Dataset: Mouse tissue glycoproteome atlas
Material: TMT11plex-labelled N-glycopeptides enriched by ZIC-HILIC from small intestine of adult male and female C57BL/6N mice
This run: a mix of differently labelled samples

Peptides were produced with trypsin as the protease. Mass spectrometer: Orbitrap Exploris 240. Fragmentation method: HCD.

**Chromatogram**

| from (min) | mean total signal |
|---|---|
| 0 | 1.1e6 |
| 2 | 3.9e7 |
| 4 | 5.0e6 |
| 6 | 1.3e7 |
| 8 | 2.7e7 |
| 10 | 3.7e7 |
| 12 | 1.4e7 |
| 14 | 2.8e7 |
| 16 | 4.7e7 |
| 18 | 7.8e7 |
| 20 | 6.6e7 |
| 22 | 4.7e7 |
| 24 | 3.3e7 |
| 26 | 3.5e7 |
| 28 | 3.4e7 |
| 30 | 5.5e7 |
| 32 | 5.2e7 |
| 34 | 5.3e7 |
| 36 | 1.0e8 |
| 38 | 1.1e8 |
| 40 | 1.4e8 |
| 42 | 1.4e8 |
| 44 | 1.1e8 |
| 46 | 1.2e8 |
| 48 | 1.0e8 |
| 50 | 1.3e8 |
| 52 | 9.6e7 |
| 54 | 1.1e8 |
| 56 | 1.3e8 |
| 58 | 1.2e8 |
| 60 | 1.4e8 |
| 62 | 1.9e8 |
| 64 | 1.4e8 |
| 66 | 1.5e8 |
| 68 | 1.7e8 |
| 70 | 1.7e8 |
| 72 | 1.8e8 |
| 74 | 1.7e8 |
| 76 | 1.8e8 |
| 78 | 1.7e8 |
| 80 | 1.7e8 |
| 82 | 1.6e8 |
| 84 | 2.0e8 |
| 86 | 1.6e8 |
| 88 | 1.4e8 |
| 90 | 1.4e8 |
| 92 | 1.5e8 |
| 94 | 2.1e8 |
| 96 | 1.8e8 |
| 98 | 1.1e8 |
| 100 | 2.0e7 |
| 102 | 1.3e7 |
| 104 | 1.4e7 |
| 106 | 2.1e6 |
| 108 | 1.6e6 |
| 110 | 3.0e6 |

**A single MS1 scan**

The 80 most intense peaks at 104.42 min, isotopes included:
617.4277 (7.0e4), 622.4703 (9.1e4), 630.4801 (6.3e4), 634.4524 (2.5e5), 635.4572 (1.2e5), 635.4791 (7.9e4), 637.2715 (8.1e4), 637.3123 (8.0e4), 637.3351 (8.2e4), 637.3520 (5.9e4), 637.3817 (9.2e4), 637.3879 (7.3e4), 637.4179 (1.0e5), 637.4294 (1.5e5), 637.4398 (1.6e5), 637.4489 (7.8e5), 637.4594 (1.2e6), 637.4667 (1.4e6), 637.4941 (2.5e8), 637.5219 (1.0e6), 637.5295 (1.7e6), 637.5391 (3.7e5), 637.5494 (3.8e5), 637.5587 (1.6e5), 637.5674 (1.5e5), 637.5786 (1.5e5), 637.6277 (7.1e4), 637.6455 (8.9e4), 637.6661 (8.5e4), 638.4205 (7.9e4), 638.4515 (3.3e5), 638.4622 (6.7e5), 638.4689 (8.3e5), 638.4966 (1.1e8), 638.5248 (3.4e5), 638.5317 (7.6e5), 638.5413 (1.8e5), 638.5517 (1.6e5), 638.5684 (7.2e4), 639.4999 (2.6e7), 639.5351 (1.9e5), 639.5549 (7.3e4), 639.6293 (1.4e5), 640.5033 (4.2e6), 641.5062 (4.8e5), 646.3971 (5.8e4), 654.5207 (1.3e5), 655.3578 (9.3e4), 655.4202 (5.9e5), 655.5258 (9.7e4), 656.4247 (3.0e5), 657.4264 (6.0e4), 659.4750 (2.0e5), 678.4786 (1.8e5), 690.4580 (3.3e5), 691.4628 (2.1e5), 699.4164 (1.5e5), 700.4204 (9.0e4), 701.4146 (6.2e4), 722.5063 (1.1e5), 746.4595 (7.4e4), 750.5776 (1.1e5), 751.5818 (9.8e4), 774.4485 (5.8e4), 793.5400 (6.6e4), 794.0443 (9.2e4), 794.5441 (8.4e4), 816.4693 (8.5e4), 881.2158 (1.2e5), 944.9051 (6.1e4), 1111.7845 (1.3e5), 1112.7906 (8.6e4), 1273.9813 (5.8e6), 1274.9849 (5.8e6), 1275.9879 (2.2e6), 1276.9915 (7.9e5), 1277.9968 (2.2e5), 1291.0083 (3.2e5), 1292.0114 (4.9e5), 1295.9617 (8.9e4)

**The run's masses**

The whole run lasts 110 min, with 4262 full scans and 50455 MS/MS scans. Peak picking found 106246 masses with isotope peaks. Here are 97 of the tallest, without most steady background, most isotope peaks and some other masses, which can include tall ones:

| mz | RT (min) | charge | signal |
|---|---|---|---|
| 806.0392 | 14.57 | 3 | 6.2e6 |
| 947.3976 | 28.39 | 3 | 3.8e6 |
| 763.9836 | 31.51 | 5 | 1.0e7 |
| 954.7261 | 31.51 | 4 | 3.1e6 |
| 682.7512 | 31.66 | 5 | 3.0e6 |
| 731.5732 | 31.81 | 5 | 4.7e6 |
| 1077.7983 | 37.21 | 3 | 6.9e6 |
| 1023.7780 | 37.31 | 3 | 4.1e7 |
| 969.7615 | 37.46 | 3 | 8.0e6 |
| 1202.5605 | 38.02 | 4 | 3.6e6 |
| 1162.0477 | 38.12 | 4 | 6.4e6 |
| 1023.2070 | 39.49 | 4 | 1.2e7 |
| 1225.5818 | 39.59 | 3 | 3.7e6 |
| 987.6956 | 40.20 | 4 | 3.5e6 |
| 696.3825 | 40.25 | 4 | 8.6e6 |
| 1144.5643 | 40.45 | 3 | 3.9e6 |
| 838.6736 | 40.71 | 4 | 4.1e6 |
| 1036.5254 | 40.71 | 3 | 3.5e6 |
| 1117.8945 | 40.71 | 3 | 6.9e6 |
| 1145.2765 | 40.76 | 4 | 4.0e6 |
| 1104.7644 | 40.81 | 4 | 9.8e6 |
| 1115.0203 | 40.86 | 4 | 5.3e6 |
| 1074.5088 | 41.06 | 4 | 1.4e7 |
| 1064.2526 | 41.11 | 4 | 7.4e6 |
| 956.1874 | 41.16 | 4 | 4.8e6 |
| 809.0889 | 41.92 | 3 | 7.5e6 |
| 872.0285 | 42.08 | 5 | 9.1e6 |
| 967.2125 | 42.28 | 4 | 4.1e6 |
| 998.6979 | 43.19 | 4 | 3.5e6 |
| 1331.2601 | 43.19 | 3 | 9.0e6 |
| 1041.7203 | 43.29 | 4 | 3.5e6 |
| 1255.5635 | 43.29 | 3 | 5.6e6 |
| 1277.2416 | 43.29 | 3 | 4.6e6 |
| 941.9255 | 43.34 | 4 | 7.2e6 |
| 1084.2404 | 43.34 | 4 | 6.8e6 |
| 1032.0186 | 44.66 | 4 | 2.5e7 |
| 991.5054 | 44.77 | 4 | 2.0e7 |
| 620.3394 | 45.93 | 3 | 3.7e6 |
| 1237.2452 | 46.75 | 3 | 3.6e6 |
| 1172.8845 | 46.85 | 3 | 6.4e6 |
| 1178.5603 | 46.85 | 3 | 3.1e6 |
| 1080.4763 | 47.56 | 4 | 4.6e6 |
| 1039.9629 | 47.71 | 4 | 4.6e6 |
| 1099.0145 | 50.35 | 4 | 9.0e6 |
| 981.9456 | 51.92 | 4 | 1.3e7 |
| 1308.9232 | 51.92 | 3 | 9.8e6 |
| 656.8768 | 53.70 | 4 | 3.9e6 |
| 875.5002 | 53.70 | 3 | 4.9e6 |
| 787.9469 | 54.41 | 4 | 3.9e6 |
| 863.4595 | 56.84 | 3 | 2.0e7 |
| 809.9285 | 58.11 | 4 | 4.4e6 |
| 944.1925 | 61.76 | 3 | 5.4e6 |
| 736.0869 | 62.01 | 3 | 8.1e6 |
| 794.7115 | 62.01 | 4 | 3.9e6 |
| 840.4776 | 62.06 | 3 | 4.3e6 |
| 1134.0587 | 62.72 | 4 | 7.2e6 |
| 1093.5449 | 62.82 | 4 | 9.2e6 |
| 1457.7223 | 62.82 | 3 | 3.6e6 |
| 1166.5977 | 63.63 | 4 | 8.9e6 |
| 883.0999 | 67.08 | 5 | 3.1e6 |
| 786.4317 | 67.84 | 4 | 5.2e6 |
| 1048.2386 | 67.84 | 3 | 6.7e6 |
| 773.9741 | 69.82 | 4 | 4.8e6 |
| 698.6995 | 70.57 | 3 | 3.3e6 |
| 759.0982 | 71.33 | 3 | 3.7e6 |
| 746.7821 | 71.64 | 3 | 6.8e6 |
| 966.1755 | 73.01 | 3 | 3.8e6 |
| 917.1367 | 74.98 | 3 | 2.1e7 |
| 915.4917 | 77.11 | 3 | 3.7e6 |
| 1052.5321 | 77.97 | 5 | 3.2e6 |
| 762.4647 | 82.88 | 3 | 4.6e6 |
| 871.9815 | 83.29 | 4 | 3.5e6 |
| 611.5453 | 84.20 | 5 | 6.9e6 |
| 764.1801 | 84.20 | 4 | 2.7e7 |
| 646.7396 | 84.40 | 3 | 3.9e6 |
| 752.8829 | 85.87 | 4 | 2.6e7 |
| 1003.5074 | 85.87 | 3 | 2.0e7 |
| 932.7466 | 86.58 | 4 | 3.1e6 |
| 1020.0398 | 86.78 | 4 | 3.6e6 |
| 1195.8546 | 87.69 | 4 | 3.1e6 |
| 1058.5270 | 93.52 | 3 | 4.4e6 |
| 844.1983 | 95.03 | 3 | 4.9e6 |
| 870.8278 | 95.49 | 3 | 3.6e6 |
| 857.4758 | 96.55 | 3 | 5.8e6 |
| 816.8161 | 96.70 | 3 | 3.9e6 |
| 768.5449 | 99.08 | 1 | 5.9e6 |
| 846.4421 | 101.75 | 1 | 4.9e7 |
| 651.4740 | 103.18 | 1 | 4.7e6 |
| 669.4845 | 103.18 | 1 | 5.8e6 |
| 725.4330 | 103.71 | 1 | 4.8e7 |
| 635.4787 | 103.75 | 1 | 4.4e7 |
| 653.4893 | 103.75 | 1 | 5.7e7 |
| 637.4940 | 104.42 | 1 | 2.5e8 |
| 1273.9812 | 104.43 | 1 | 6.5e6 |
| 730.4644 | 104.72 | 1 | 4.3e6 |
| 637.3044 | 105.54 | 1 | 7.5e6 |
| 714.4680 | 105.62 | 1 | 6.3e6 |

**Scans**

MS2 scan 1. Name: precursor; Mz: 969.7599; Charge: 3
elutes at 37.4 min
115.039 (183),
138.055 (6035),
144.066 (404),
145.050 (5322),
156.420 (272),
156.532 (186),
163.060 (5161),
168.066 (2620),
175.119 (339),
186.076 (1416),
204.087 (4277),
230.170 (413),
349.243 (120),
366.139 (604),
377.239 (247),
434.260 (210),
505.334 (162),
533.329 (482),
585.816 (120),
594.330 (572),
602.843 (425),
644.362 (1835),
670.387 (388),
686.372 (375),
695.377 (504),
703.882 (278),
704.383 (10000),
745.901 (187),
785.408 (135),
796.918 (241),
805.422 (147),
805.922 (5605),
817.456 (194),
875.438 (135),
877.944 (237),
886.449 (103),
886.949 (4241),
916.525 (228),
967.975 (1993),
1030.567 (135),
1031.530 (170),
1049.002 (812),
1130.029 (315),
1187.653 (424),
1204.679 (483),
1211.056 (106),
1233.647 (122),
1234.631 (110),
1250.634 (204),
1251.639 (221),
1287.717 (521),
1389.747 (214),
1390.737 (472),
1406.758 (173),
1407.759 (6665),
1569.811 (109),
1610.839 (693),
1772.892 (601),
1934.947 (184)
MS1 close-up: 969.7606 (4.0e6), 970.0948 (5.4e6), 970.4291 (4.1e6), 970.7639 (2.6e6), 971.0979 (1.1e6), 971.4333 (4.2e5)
Ion assignments: 175.119 y1 | 377.239 b1 | 434.260 b2 | 533.329 b3 | 670.387 b4 | 817.456 b5 | 916.525 b6 | 1030.567 b7 | 349.243 a1 | 505.334 a3 | 138.055 HexNAc fragment | 144.066 HexNAc fragment | 168.066 HexNAc-2H2O | 186.076 HexNAc-H2O | 204.087 HexNAc | 366.139 HexHexNAc | 602.843 Y0²⁺ | 704.383 Y1²⁺ | 805.922 Y2²⁺ | 886.949 Y3²⁺ | 967.975 Y4²⁺ | 1049.002 Y5²⁺ | 1204.679 Y0 | 1407.759 Y1 | 1610.839 Y2 | 1772.892 Y3 | 1934.947 Y4 | 230.170 whole tag
Top candidate: [TMT6plex]-FGVHFVN[Glycan:HexNAc2Hex8]R (90%)

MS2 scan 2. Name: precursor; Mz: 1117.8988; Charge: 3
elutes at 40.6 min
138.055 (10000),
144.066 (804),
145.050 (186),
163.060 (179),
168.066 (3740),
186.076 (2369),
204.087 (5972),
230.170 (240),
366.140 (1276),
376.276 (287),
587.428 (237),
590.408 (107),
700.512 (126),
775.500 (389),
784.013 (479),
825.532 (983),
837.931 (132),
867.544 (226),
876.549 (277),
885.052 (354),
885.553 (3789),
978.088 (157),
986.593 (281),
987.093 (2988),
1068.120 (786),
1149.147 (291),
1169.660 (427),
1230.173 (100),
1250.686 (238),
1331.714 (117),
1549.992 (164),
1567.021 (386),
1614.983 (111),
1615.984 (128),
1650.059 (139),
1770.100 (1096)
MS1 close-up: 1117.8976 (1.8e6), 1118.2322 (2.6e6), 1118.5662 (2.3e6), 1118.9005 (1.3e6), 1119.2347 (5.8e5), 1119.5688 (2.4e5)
Ion assignments: 376.276 y1 | 590.408 y3 | 587.428 b1 | 700.512 b2 | 138.055 HexNAc fragment | 144.066 HexNAc fragment | 168.066 HexNAc-2H2O | 186.076 HexNAc-H2O | 204.087 HexNAc | 366.140 HexHexNAc | 784.013 Y0²⁺ | 885.553 Y1²⁺ | 987.093 Y2²⁺ | 1068.120 Y3²⁺ | 1149.147 Y4²⁺ | 1230.173 Y5²⁺ | 1567.021 Y0 | 1770.100 Y1 | 230.170 whole tag
Top candidate: [TMT6plex]-K[TMT6plex]LNYTLK[TMT6plex] with an N-glycan of about 1785 Da, composition not settled (90%)

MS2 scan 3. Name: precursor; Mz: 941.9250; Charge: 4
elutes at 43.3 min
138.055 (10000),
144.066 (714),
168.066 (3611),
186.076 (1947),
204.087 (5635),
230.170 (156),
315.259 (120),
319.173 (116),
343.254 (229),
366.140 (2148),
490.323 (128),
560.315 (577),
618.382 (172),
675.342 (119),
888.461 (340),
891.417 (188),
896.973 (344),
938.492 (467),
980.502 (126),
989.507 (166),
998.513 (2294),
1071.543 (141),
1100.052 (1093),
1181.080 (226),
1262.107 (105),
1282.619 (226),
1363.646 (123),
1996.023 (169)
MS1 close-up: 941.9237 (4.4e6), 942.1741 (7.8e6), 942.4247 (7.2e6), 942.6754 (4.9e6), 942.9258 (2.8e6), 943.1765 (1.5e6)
Ion assignments: 319.173 y3 | 560.315 y6 | 675.342 y7 | 891.417 y9 | 343.254 b1 | 490.323 b2 | 618.382 b3 | 315.259 a1 | 138.055 HexNAc fragment | 144.066 HexNAc fragment | 168.066 HexNAc-2H2O | 186.076 HexNAc-H2O | 204.087 HexNAc | 366.140 HexHexNAc | 896.973 Y0²⁺ | 998.513 Y1²⁺ | 1071.543 Y1+Fuc²⁺ | 1100.052 Y2²⁺ | 1181.080 Y3²⁺ | 1262.107 Y4²⁺ | 1996.023 Y1 | 230.170 whole tag
Top candidate: [TMT6plex]-IFQAN[Glycan:HexNAc5Hex5Fuc1]VSEDAAVGSR (90%)

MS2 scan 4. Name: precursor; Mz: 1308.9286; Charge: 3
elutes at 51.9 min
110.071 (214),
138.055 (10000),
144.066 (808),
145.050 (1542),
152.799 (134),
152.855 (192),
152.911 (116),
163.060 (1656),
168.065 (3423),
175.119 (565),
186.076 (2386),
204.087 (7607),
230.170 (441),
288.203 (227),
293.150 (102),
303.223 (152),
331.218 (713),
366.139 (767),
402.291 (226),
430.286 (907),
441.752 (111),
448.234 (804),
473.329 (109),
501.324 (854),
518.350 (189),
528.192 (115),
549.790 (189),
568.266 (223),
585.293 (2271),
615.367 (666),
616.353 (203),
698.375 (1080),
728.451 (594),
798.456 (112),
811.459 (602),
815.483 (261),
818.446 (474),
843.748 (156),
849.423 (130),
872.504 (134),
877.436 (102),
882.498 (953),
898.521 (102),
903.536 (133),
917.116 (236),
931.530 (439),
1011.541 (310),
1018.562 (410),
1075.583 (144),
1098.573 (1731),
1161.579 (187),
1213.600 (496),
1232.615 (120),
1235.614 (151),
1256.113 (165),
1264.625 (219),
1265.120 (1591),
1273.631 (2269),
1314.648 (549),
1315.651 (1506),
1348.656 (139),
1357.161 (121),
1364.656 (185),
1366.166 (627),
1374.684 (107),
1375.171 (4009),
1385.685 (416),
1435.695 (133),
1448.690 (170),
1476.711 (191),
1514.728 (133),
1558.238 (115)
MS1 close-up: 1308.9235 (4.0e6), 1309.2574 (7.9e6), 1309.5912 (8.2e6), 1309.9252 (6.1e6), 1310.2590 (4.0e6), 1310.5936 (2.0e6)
Ion assignments: 175.119 y1 | 288.203 y2 | 448.234 y3 | 585.293 y4 | 293.150 y4²⁺ | 698.375 y5 | 811.459 y6 | 882.498 y7 | 441.752 y7²⁺ | 1011.541 y8 | 1098.573 y9 | 549.790 y9²⁺ | 1213.600 y10 | 1314.648 y11 | 1385.685 y12 | 1514.728 y13 | 331.218 b1 | 430.286 b2 | 501.324 b3 | 615.367 b4 | 728.451 b5 | 815.483 b6 | 872.504 b7 | 1161.579 b9 | 1232.615 b10 | 1448.690 b12 | 568.266 y4-NH3 | 798.456 b6-NH3 | 1315.651 b11-H2O | 303.223 a1 | 402.291 a2 | 473.329 a3 | 138.055 HexNAc fragment | 144.066 HexNAc fragment | 168.065 HexNAc-2H2O | 186.076 HexNAc-H2O | 204.087 HexNAc | 366.139 HexHexNAc | 528.192 Hex2HexNAc | 849.423 Y0³⁺ | 917.116 Y1³⁺ | 1273.631 Y0²⁺ | 1375.171 Y1²⁺ | 1476.711 Y2²⁺ | 110.071 immonium H | 230.170 whole tag
Top candidate: [TMT6plex]-TVANLSGC[Carbamidomethyl]EATDSEALIHC[Carbamidomethyl]LR with an N-glycan of about 1379 Da, composition not settled (90%)

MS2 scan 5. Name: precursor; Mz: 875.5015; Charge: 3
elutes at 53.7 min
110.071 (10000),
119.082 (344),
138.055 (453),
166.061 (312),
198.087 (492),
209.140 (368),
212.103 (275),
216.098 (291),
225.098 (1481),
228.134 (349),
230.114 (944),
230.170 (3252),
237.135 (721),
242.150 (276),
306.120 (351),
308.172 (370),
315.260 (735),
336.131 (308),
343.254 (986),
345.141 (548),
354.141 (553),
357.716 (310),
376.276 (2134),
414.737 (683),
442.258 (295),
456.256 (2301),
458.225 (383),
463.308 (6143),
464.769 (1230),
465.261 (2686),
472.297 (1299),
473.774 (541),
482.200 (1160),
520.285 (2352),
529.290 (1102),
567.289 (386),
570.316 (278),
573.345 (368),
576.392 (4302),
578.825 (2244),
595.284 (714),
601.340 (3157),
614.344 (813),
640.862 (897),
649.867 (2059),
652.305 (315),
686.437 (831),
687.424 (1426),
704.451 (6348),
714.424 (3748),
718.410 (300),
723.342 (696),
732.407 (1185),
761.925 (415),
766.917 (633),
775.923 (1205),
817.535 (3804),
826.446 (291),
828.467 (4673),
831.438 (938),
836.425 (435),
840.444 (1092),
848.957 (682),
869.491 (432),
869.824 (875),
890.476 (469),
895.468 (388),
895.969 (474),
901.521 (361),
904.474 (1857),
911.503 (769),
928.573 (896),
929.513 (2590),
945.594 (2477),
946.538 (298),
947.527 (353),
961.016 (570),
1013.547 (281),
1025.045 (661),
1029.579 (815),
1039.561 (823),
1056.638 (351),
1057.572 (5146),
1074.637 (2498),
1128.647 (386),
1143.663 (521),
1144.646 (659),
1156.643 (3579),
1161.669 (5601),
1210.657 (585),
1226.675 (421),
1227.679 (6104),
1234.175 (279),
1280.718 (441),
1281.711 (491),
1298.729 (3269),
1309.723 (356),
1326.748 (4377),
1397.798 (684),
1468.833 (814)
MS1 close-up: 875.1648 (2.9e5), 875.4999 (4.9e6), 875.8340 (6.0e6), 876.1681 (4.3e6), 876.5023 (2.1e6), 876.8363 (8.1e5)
Ion assignments: 376.276 y1 | 463.308 y2 | 576.392 y3 | 704.451 y4 | 817.535 y5 | 945.594 y6 | 1074.637 y7 | 1161.669 y8 | 1298.729 y9 | 649.867 y9²⁺ | 1397.798 y10 | 1468.833 y11 | 343.254 b1 | 472.297 b2 | 601.340 b3 | 714.424 b4 | 828.467 b5 | 929.513 b6 | 1057.572 b7 | 1156.643 b8 | 1227.679 b9 | 1326.748 b10 | 732.407 b11²⁺ | 775.923 b12²⁺ | 840.444 b13²⁺ | 904.474 b14²⁺ | 961.016 b15²⁺ | 1025.045 b16²⁺ | 686.437 y4-H2O | 687.424 y4-NH3 | 928.573 y6-NH3 | 1143.663 y8-H2O | 1144.646 y8-NH3 | 1280.718 y9-H2O | 1281.711 y9-NH3 | 640.862 y9-H2O²⁺ | 911.503 b6-H2O | 1039.561 b7-H2O | 1210.657 b9-NH3 | 1309.723 b10-NH3 | 766.917 b12-H2O²⁺ | 831.438 b13-H2O²⁺ | 895.468 b14-H2O²⁺ | 895.969 b14-NH3²⁺ | 315.260 a1 | 573.345 a3 | 901.521 a6 | 1029.579 a7 | 1128.647 a8 | 869.491 precursor-H2O³⁺ | 869.824 precursor-NH3³⁺ | 198.087 internal NT-H2O | 209.140 internal VH-CO | 212.103 internal TQ-H2O | 216.098 internal NT | 225.098 internal HS | 228.134 internal LN | 230.114 internal TQ | 237.135 internal VH | 242.150 internal QI | 308.172 internal AVH | 336.131 internal HSE-H2O | 345.141 internal SEQ | 354.141 internal HSE | 458.225 internal ELNT | 482.200 internal HSEQ | 110.071 immonium H | 230.170 whole tag
Top candidate: [TMT6plex]-IEELNTQVAVHSEQIQISK[TMT6plex] (99%)

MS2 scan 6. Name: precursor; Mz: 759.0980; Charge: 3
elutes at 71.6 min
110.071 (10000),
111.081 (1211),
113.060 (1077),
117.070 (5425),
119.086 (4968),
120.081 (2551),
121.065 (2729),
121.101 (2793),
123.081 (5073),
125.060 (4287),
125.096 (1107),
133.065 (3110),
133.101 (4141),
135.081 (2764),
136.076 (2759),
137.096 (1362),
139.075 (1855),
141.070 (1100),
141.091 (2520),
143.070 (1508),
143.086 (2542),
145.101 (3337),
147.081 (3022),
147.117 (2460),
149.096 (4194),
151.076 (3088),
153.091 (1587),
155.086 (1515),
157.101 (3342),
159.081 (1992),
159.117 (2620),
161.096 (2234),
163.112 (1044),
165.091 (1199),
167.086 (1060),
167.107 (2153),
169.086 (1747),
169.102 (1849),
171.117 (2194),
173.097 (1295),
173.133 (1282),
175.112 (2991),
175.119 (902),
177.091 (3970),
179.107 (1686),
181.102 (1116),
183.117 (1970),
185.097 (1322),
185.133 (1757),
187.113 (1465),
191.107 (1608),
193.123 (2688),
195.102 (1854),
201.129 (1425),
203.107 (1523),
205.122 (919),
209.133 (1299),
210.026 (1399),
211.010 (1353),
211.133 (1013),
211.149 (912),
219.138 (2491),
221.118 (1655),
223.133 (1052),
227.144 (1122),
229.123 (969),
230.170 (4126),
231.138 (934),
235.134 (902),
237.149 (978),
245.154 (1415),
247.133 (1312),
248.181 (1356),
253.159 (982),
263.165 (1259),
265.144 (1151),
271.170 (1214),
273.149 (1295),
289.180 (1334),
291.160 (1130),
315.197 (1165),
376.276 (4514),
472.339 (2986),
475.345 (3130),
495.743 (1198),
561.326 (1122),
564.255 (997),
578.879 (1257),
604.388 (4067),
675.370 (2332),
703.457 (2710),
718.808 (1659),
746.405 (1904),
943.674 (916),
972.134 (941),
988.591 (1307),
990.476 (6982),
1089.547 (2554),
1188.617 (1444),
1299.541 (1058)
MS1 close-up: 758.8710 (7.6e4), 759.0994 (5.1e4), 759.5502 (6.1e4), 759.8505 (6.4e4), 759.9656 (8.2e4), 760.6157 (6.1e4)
Ion assignments: 376.276 y1 | 475.345 y2 | 604.388 y3 | 703.457 y4 | 988.591 y7 | 561.326 b3 | 675.370 b4 | 746.405 b5 | 990.476 b7 | 1089.547 b8 | 1188.617 b9 | 230.170 whole tag
Top candidate: [TMT6plex]-MSINAEDVVVGDLVEVK[TMT6plex] (99%)

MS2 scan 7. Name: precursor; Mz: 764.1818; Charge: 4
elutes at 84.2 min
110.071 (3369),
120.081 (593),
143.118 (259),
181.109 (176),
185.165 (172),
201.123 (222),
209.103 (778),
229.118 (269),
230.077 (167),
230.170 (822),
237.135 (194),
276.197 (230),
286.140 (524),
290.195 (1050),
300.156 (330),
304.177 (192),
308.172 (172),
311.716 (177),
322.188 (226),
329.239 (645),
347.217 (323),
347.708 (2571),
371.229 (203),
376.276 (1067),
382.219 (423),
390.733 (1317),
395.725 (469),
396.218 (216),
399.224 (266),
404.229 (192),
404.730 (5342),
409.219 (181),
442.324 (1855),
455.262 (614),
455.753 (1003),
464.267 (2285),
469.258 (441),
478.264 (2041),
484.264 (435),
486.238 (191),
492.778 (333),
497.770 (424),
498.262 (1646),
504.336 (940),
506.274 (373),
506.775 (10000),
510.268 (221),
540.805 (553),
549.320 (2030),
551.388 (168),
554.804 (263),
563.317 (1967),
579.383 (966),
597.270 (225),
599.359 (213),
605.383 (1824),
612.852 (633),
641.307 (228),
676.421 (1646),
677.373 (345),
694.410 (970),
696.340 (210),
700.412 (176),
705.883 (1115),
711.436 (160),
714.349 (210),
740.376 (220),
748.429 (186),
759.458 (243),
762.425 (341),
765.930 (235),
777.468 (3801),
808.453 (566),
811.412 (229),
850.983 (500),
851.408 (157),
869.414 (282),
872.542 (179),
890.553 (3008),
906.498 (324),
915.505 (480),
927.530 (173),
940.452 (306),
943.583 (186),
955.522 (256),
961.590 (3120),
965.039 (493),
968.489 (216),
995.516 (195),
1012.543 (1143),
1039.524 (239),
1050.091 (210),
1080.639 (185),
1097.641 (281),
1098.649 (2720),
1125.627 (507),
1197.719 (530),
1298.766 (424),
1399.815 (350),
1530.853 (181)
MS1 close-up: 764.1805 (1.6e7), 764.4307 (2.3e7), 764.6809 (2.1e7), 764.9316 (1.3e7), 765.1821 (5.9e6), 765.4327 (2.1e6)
Ion assignments: 376.276 y1 | 504.336 y2 | 605.383 y3 | 676.421 y4 | 777.468 y5 | 890.553 y6 | 961.590 y7 | 1098.649 y8 | 1197.719 y9 | 599.359 y9²⁺ | 1298.766 y10 | 1399.815 y11 | 700.412 y11²⁺ | 1530.853 y12 | 765.930 y12²⁺ | 850.983 y14²⁺ | 915.505 y15²⁺ | 965.039 y16²⁺ | 1050.091 y18²⁺ | 329.239 b1 | 442.324 b2 | 579.383 b3 | 290.195 b3²⁺ | 694.410 b4 | 347.708 b4²⁺ | 808.453 b5 | 404.730 b5²⁺ | 955.522 b6 | 478.264 b6²⁺ | 1012.543 b7 | 506.775 b7²⁺ | 1125.627 b8 | 563.317 b8²⁺ | 612.852 b9²⁺ | 677.373 b10²⁺ | 705.883 b11²⁺ | 762.425 b12²⁺ | 759.458 y5-H2O | 872.542 y6-H2O | 943.583 y7-H2O | 1080.639 y8-H2O | 906.498 y15-H2O²⁺ | 395.725 b5-H2O²⁺ | 396.218 b5-NH3²⁺ | 469.258 b6-H2O²⁺ | 995.516 b7-NH3 | 497.770 b7-H2O²⁺ | 498.262 b7-NH3²⁺ | 554.804 b8-NH3²⁺ | 551.388 a3 | 927.530 a6 | 181.109 internal HA-CO | 201.123 internal TV | 209.103 internal HA | 229.118 internal VE | 230.077 internal DN | 237.135 internal VH | 286.140 internal VEG | 300.156 internal EGL | 308.172 internal VHA | 322.188 internal HAI | 399.224 internal GIVE | 409.219 internal TVHA | 110.071 immonium H | 120.081 immonium F | 230.170 whole tag
Top candidate: [TMT6plex]-VIHDNFGIVEGLMTTVHAITATQK[TMT6plex] (99%)

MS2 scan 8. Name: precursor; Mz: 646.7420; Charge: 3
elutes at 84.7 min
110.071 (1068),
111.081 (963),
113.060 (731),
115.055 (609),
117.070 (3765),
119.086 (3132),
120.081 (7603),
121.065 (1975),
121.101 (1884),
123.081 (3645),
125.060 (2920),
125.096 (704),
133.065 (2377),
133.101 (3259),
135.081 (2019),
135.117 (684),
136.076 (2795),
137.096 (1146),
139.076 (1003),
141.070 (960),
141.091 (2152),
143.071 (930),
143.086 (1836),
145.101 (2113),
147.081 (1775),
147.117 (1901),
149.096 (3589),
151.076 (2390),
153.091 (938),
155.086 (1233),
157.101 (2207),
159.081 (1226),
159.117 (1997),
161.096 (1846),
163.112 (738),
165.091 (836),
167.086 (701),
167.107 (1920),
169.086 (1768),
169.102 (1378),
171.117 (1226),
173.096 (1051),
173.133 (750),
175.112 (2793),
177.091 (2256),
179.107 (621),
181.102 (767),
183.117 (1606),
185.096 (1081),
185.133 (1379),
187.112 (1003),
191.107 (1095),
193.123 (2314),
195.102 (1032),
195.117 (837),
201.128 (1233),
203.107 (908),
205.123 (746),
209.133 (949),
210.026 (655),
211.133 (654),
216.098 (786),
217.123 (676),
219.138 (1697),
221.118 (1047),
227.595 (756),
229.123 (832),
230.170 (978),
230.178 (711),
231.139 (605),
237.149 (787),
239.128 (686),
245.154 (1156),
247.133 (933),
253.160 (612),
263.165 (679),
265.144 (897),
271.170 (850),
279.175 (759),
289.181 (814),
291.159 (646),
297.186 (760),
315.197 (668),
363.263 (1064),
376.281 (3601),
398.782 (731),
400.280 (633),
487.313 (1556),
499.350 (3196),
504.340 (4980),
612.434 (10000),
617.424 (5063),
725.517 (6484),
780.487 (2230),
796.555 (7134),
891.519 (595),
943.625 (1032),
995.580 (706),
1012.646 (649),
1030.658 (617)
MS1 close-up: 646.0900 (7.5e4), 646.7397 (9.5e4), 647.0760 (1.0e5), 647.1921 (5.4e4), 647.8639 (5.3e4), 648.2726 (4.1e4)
Ion assignments: 376.281 y1 | 504.340 y2 | 617.424 y3 | 780.487 y4 | 995.580 y6 | 400.280 b2 | 499.350 b3 | 612.434 b4 | 725.517 b5 | 796.555 b6 | 943.625 b7 | 1030.658 b8 | 487.313 y2-NH3 | 891.519 y5-NH3 | 1012.646 b8-H2O | 120.081 immonium F | 136.076 immonium Y | 230.170 whole tag
Top candidate: [TMT6plex]-GLVLIAFSQYLQK[TMT6plex] (99%)

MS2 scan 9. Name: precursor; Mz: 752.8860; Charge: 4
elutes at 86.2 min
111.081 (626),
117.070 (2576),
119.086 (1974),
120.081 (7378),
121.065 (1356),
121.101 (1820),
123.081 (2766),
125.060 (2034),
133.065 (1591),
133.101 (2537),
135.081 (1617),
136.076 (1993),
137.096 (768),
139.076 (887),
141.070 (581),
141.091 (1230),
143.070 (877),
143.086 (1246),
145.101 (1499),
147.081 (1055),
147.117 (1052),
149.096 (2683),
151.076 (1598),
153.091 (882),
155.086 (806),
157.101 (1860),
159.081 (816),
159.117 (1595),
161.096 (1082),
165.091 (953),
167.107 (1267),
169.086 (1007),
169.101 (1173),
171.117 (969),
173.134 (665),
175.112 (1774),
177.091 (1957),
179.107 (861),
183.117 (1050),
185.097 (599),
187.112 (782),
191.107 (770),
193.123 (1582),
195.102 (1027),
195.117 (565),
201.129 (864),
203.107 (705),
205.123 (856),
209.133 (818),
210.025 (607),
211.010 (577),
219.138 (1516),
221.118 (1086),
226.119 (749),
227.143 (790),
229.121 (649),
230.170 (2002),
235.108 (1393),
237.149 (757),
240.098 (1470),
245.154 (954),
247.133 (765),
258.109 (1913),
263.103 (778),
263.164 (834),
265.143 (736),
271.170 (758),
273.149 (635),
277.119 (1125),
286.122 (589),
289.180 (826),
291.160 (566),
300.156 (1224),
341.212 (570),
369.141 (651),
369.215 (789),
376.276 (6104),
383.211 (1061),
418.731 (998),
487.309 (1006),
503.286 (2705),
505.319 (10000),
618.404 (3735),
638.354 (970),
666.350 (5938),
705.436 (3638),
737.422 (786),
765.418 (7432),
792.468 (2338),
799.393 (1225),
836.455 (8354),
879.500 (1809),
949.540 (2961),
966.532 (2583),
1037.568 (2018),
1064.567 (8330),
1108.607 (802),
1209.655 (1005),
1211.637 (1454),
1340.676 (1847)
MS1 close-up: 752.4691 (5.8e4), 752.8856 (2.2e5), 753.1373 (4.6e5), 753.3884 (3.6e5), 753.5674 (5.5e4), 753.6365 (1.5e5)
Ion assignments: 376.276 y1 | 505.319 y2 | 618.404 y3 | 705.436 y4 | 792.468 y5 | 879.500 y6 | 966.532 y7 | 1037.568 y8 | 1108.607 y9 | 1209.655 y10 | 503.286 b2 | 666.350 b3 | 765.418 b4 | 836.455 b5 | 949.540 b6 | 1064.567 b7 | 1211.637 b8 | 1340.676 b9 | 487.309 y2-H2O | 638.354 a3 | 737.422 a4 | 229.121 internal LD | 235.108 internal DF-CO | 240.098 internal EQ-H2O | 258.109 internal EQ | 263.103 internal DF | 277.119 internal FE | 300.156 internal ALD | 120.081 immonium F | 136.076 immonium Y | 230.170 whole tag
Top candidate: [TMT6plex]-LC[Carbamidomethyl]YVALDFEQEMATAASSSSLEK[TMT6plex] (99%)

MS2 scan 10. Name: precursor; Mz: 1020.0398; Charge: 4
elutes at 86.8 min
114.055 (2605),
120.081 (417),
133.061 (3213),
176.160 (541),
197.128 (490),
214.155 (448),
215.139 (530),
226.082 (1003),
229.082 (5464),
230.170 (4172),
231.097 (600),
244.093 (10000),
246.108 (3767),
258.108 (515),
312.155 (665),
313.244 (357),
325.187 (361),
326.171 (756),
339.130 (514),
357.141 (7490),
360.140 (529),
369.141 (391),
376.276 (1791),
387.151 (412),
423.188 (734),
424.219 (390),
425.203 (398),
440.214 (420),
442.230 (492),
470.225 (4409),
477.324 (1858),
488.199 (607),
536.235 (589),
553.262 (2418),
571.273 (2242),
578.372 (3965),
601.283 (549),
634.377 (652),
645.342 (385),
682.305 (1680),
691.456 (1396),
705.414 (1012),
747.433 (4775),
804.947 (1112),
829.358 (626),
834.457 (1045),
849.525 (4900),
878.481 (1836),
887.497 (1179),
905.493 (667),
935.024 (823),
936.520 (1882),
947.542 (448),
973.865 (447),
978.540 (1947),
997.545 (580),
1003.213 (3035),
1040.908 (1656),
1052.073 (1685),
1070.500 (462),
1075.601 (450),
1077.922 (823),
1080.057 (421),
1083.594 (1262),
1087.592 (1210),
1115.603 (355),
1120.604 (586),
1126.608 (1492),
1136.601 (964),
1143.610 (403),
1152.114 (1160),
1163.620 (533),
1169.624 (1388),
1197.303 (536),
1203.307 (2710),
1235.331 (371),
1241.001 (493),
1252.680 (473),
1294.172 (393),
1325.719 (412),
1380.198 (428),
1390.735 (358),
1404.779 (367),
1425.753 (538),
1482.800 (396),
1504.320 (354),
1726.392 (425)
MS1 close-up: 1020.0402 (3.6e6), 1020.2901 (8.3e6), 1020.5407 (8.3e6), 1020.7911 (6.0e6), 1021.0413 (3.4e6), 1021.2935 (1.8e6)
Ion assignments: 376.276 y1 | 477.324 y2 | 578.372 y3 | 691.456 y4 | 849.525 y6 | 1136.601 y9 | 747.433 y10²⁺ | 804.947 y11²⁺ | 878.481 y12²⁺ | 935.024 y13²⁺ | 978.540 y14²⁺ | 1052.073 y15²⁺ | 1087.592 y16²⁺ | 1152.114 y17²⁺ | 887.497 y18³⁺ | 936.520 y19³⁺ | 1504.320 y21²⁺ | 1003.213 y21³⁺ | 1040.908 y22³⁺ | 1083.594 y23³⁺ | 1126.608 y24³⁺ | 1169.624 y25³⁺ | 1203.307 y26³⁺ | 1241.001 y27³⁺ | 114.055 b1 | 229.082 b2 | 357.141 b3 | 470.225 b4 | 571.273 b5 | 829.358 b7 | 1070.500 b9 | 1143.610 y17-NH3²⁺ | 339.130 b3-H2O | 553.262 b5-H2O | 682.305 b6-H2O | 442.230 a4 | 197.128 internal LT-H2O | 215.139 internal LT | 231.097 internal TE | 244.093 internal DQ | 258.108 internal EQ | 360.140 internal TEE | 369.141 internal EEQ-H2O | 387.151 internal EEQ | 488.199 internal TEEQ | 634.377 internal EFK[TMT6plex] | 645.342 internal DK[TMT6plex]DG | 705.414 internal AEFK[TMT6plex] | 120.081 immonium F | 230.170 whole tag
Top candidate: [Acetyl]-ADQLTEEQIAEFK[TMT6plex]EAFSLFDK[TMT6plex]DGDGTITTK[TMT6plex] (99%)

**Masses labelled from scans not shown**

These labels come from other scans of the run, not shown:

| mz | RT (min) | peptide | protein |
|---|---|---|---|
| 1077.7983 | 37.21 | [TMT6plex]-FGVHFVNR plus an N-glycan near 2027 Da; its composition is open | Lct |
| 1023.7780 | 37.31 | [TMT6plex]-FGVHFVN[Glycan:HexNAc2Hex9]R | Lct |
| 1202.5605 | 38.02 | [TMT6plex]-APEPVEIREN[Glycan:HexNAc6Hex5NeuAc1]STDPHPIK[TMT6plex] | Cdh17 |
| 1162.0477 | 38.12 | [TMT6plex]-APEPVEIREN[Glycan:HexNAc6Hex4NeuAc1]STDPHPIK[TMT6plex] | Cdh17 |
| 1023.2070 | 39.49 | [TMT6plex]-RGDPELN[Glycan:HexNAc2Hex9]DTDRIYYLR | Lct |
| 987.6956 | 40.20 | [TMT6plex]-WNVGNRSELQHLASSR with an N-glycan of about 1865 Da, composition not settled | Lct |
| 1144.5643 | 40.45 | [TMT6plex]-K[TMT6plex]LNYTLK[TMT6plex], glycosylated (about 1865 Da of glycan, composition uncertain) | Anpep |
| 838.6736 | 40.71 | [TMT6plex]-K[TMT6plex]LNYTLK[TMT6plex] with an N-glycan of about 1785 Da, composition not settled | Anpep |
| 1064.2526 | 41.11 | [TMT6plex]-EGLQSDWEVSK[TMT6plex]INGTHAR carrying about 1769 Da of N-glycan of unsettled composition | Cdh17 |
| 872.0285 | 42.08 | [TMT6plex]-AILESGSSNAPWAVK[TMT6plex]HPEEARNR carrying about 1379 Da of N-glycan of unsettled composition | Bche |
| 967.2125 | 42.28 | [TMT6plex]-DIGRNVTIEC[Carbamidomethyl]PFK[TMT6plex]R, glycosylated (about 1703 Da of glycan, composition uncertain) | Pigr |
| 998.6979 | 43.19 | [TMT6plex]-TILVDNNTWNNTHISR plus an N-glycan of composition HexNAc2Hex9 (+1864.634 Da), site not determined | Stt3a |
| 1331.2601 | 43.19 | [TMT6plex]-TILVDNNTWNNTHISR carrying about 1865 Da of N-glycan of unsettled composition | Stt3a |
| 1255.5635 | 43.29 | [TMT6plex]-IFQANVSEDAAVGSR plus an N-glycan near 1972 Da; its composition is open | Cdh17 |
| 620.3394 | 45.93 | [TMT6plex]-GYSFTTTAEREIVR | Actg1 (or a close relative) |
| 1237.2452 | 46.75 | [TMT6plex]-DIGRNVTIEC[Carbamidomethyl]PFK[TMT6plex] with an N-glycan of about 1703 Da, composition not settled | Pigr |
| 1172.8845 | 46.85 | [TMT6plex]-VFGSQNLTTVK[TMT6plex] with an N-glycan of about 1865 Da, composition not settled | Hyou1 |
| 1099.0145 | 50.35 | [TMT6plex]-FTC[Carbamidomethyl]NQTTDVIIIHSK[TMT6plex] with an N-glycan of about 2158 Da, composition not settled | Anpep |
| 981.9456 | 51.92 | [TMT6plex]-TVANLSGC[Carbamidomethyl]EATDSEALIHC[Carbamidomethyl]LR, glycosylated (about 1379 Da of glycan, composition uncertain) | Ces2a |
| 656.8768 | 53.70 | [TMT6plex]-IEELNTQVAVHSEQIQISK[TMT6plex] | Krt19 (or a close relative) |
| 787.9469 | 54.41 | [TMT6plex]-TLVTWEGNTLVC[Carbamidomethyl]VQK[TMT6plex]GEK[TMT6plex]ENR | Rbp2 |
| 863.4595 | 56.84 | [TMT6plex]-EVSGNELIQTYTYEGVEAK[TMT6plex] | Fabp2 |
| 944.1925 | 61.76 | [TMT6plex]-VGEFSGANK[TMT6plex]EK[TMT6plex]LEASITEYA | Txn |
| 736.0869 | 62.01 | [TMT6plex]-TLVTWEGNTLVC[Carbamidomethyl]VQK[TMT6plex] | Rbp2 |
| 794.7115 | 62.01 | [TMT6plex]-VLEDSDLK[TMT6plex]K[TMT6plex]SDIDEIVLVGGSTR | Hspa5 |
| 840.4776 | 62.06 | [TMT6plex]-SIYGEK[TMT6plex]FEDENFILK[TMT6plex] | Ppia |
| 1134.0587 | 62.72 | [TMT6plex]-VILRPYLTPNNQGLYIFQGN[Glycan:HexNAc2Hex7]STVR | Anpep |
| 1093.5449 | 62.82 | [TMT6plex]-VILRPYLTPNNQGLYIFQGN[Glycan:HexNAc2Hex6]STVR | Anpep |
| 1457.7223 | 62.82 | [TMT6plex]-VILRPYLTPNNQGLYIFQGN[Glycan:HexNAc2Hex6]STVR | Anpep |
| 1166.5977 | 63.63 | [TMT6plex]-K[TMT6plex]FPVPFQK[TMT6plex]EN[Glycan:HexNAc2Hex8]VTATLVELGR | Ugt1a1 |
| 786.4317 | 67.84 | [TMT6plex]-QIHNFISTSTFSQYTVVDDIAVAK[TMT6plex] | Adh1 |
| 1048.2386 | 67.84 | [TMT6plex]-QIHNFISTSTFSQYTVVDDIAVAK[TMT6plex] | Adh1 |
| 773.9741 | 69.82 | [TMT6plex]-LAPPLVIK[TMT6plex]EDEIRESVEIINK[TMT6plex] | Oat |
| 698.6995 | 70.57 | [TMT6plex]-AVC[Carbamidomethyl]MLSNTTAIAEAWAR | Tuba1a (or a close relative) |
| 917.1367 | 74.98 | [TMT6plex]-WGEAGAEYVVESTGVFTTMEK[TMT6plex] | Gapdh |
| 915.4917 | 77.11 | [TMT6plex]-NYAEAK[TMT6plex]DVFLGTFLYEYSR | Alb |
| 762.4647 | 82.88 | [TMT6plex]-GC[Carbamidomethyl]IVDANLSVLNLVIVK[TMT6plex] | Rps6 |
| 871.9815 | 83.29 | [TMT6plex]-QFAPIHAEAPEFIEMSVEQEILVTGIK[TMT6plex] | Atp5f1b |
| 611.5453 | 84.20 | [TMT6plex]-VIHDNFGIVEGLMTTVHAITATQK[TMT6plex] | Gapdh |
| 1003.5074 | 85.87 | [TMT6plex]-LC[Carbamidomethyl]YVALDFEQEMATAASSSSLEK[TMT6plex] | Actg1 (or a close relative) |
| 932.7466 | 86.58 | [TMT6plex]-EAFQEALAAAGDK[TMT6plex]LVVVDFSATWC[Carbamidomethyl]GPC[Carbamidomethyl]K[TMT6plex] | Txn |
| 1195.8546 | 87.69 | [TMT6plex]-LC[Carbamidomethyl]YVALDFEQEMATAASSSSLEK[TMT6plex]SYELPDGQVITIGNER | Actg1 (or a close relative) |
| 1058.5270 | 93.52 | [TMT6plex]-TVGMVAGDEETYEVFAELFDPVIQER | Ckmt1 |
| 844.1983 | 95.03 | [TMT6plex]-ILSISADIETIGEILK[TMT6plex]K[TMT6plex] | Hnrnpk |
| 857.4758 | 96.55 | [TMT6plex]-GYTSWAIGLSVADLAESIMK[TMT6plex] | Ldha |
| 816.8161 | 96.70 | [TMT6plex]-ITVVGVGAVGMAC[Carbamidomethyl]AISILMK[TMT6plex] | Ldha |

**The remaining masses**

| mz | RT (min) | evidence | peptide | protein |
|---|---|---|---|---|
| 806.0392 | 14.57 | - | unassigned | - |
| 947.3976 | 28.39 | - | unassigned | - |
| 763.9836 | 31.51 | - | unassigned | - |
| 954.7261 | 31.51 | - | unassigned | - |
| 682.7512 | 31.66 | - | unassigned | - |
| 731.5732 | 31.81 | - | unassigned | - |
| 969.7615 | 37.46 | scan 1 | [TMT6plex]-FGVHFVN[Glycan:HexNAc2Hex8]R | Lct |
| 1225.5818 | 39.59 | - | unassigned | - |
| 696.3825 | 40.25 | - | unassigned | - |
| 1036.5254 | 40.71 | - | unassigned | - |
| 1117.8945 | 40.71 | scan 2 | [TMT6plex]-K[TMT6plex]LNYTLK[TMT6plex], glycosylated (about 1785 Da of glycan, composition uncertain) | Anpep |
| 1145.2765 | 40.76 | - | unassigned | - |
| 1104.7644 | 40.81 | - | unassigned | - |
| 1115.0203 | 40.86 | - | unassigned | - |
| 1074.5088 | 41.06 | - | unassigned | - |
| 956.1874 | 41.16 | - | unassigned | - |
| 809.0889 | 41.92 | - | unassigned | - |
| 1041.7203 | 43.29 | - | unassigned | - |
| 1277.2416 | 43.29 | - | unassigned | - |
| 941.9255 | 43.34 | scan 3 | [TMT6plex]-IFQAN[Glycan:HexNAc5Hex5Fuc1]VSEDAAVGSR | Cdh17 |
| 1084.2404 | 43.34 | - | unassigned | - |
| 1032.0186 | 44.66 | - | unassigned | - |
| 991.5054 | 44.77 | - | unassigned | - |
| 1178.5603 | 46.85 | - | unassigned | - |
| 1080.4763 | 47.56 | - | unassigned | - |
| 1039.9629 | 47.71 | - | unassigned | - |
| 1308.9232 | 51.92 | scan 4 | [TMT6plex]-TVANLSGC[Carbamidomethyl]EATDSEALIHC[Carbamidomethyl]LR, glycosylated (about 1379 Da of glycan, composition uncertain) | Ces2a |
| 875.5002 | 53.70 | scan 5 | [TMT6plex]-IEELNTQVAVHSEQIQISK[TMT6plex] | Krt19 (or a close relative) |
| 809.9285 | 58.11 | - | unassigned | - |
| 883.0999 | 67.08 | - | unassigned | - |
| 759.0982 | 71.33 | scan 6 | [TMT6plex]-MSINAEDVVVGDLVEVK[TMT6plex] | Atp1a1 |
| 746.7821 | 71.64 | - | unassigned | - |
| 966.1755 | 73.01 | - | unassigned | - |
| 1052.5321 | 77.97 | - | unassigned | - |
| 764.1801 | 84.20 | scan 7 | [TMT6plex]-VIHDNFGIVEGLMTTVHAITATQK[TMT6plex] | Gapdh |
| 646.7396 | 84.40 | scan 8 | [TMT6plex]-GLVLIAFSQYLQK[TMT6plex] | Alb |
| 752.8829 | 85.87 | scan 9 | [TMT6plex]-LC[Carbamidomethyl]YVALDFEQEMATAASSSSLEK[TMT6plex] | Actg1 (or a close relative) |
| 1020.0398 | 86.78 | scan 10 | [Acetyl]-ADQLTEEQIAEFK[TMT6plex]EAFSLFDK[TMT6plex]DGDGTITTK[TMT6plex] | Calm1 |
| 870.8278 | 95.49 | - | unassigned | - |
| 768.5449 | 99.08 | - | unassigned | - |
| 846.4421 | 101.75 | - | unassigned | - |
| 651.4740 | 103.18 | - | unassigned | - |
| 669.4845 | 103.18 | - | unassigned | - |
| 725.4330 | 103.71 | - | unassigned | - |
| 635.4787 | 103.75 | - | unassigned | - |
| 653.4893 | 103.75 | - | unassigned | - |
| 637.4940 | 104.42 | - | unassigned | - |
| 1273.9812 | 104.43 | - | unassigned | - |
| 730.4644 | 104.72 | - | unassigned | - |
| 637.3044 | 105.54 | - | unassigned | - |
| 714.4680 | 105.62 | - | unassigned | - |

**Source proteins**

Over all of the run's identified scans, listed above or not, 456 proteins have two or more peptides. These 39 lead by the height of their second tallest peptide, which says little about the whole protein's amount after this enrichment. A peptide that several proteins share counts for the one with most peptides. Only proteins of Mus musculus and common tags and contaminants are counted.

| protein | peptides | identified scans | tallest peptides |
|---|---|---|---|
| Glyceraldehyde-3-phosphate dehydrogenase (Gapdh, P16858) | 19 | 129 | 2.7e7 2.1e7 2.0e6 |
| Lactase/phlorizin hydrolase (Lct, F8VPT3) | 12 | 54 | 4.1e7 1.2e7 3.5e6 |
| Aminopeptidase N (Anpep, P97449) | 22 | 95 | 9.2e6 9.0e6 6.9e6 |
| Cadherin-17 (Cdh17, Q9R100) | 15 | 111 | 9.8e6 7.2e6 6.4e6 |
| Retinol-binding protein 2 (Rbp2, Q08652) | 9 | 31 | 8.1e6 3.9e6 2.1e6 |
| L-lactate dehydrogenase A chain (Ldha, P06151) | 12 | 22 | 5.8e6 3.9e6 1.3e6 |
| Actin, cytoplasmic 2 (Actg1, P63260) (or a close relative) | 26 | 69 | 2.6e7 3.7e6 3.1e6 |
| Albumin (Alb, P07724) | 22 | 42 | 3.9e6 3.7e6 1.2e6 |
| Polymeric immunoglobulin receptor (Pigr, O70570) | 8 | 31 | 4.1e6 3.6e6 1.2e6 |
| Thioredoxin (Txn, P10639) | 5 | 25 | 5.4e6 3.1e6 8.1e5 |
| Epithelial cell adhesion molecule (Epcam, Q99JW5) | 8 | 47 | 2.9e6 2.7e6 6.9e5 |
| Sodium/potassium-transporting ATPase subunit alpha-1 (Atp1a1, Q8VDN2) | 17 | 38 | 3.7e6 2.7e6 1.6e6 |
| Elongation factor 1-alpha 1 (Eef1a1, P10126) | 10 | 23 | 4.0e6 2.6e6 1.5e6 |
| Endoplasmic reticulum chaperone BiP (Hspa5, P20029) | 3 | 6 | 3.9e6 2.6e6 0 |
| Endoplasmin (Hsp90b1, P08113) | 11 | 32 | 4.6e6 2.5e6 1.8e6 |
| Fatty acid-binding protein, intestinal (Fabp2, P55050) | 7 | 28 | 2.0e7 2.5e6 1.2e6 |
| Keratin, type I cytoskeletal 19 (Krt19, P19001) | 10 | 21 | 4.9e6 2.5e6 8.1e5 |
| Dolichyl-diphosphooligosaccharide--protein glycosyltransferase subunit STT3B (Stt3b, Q3TDQ1) | 4 | 24 | 2.6e6 2.3e6 1.4e6 |
| Heterogeneous nuclear ribonucleoprotein A3 (Hnrnpa3, Q8BG05) | 8 | 16 | 2.3e6 2.1e6 1.8e6 |
| Integrin alpha-6 (Itga6, Q61739) | 4 | 15 | 2.8e6 2.1e6 3.4e5 |
| Alcohol dehydrogenase 1 (Adh1, P00329) | 8 | 18 | 6.7e6 2.0e6 1.2e6 |
| ATP synthase F(1) complex catalytic subunit beta, mitochondrial (Atp5f1b, P56480) | 14 | 40 | 3.5e6 1.9e6 1.4e6 |
| Hypoxia up-regulated protein 1 (Hyou1, Q9JKR6) | 12 | 47 | 1.0e7 1.8e6 1.3e6 |
| Protein disulfide-isomerase (P4hb, P09103) | 25 | 39 | 1.8e6 1.8e6 1.6e6 |
| ADP/ATP translocase 2 (Slc25a5, P51881) | 9 | 20 | 3.6e6 1.8e6 5.5e5 |
| Ornithine aminotransferase, mitochondrial (Oat, P29758) | 10 | 18 | 4.8e6 1.7e6 4.2e5 |
| Malate dehydrogenase, cytoplasmic (Mdh1, P14152) | 5 | 13 | 4.2e6 1.7e6 8.1e5 |
| Transketolase (Tkt, P40142) | 16 | 29 | 2.9e6 1.5e6 9.2e5 |
| Alpha-enolase (Eno1, P17182) | 9 | 25 | 4.4e6 1.4e6 1.2e6 |
| Hydroxyacyl-coenzyme A dehydrogenase, mitochondrial (Hadh, Q61425) | 8 | 25 | 2.1e6 1.4e6 8.8e5 |
| Heat shock protein HSP 90-beta (Hsp90ab1, P11499) | 11 | 18 | 6.5e6 1.4e6 4.3e5 |
| Fatty acid-binding protein, liver (Fabp1, P12710) | 8 | 30 | 1.7e6 1.3e6 6.8e5 |
| 60 kDa heat shock protein, mitochondrial (Hspd1, P63038) | 15 | 24 | 1.4e6 1.3e6 7.7e5 |
| Guanine deaminase (Gda, Q9R111) | 12 | 22 | 2.1e6 1.2e6 7.5e5 |
| Chymotrypsinogen B (Ctrb1, Q9CR35) | 4 | 18 | 2.6e6 1.2e6 4.0e5 |
| Tubulin beta-5 chain (Tubb5, P99024) | 11 | 16 | 1.6e6 1.2e6 6.6e5 |
| UDP-glucuronosyltransferase 1A1 (Ugt1a1, Q63886) | 4 | 10 | 8.9e6 1.2e6 4.2e5 |
| Ketohexokinase (Khk, P97328) | 3 | 7 | 2.0e6 1.2e6 2.8e5 |
| Fructose-bisphosphate aldolase B (Aldob, Q91Y97) | 15 | 31 | 1.4e6 1.1e6 2.0e5 |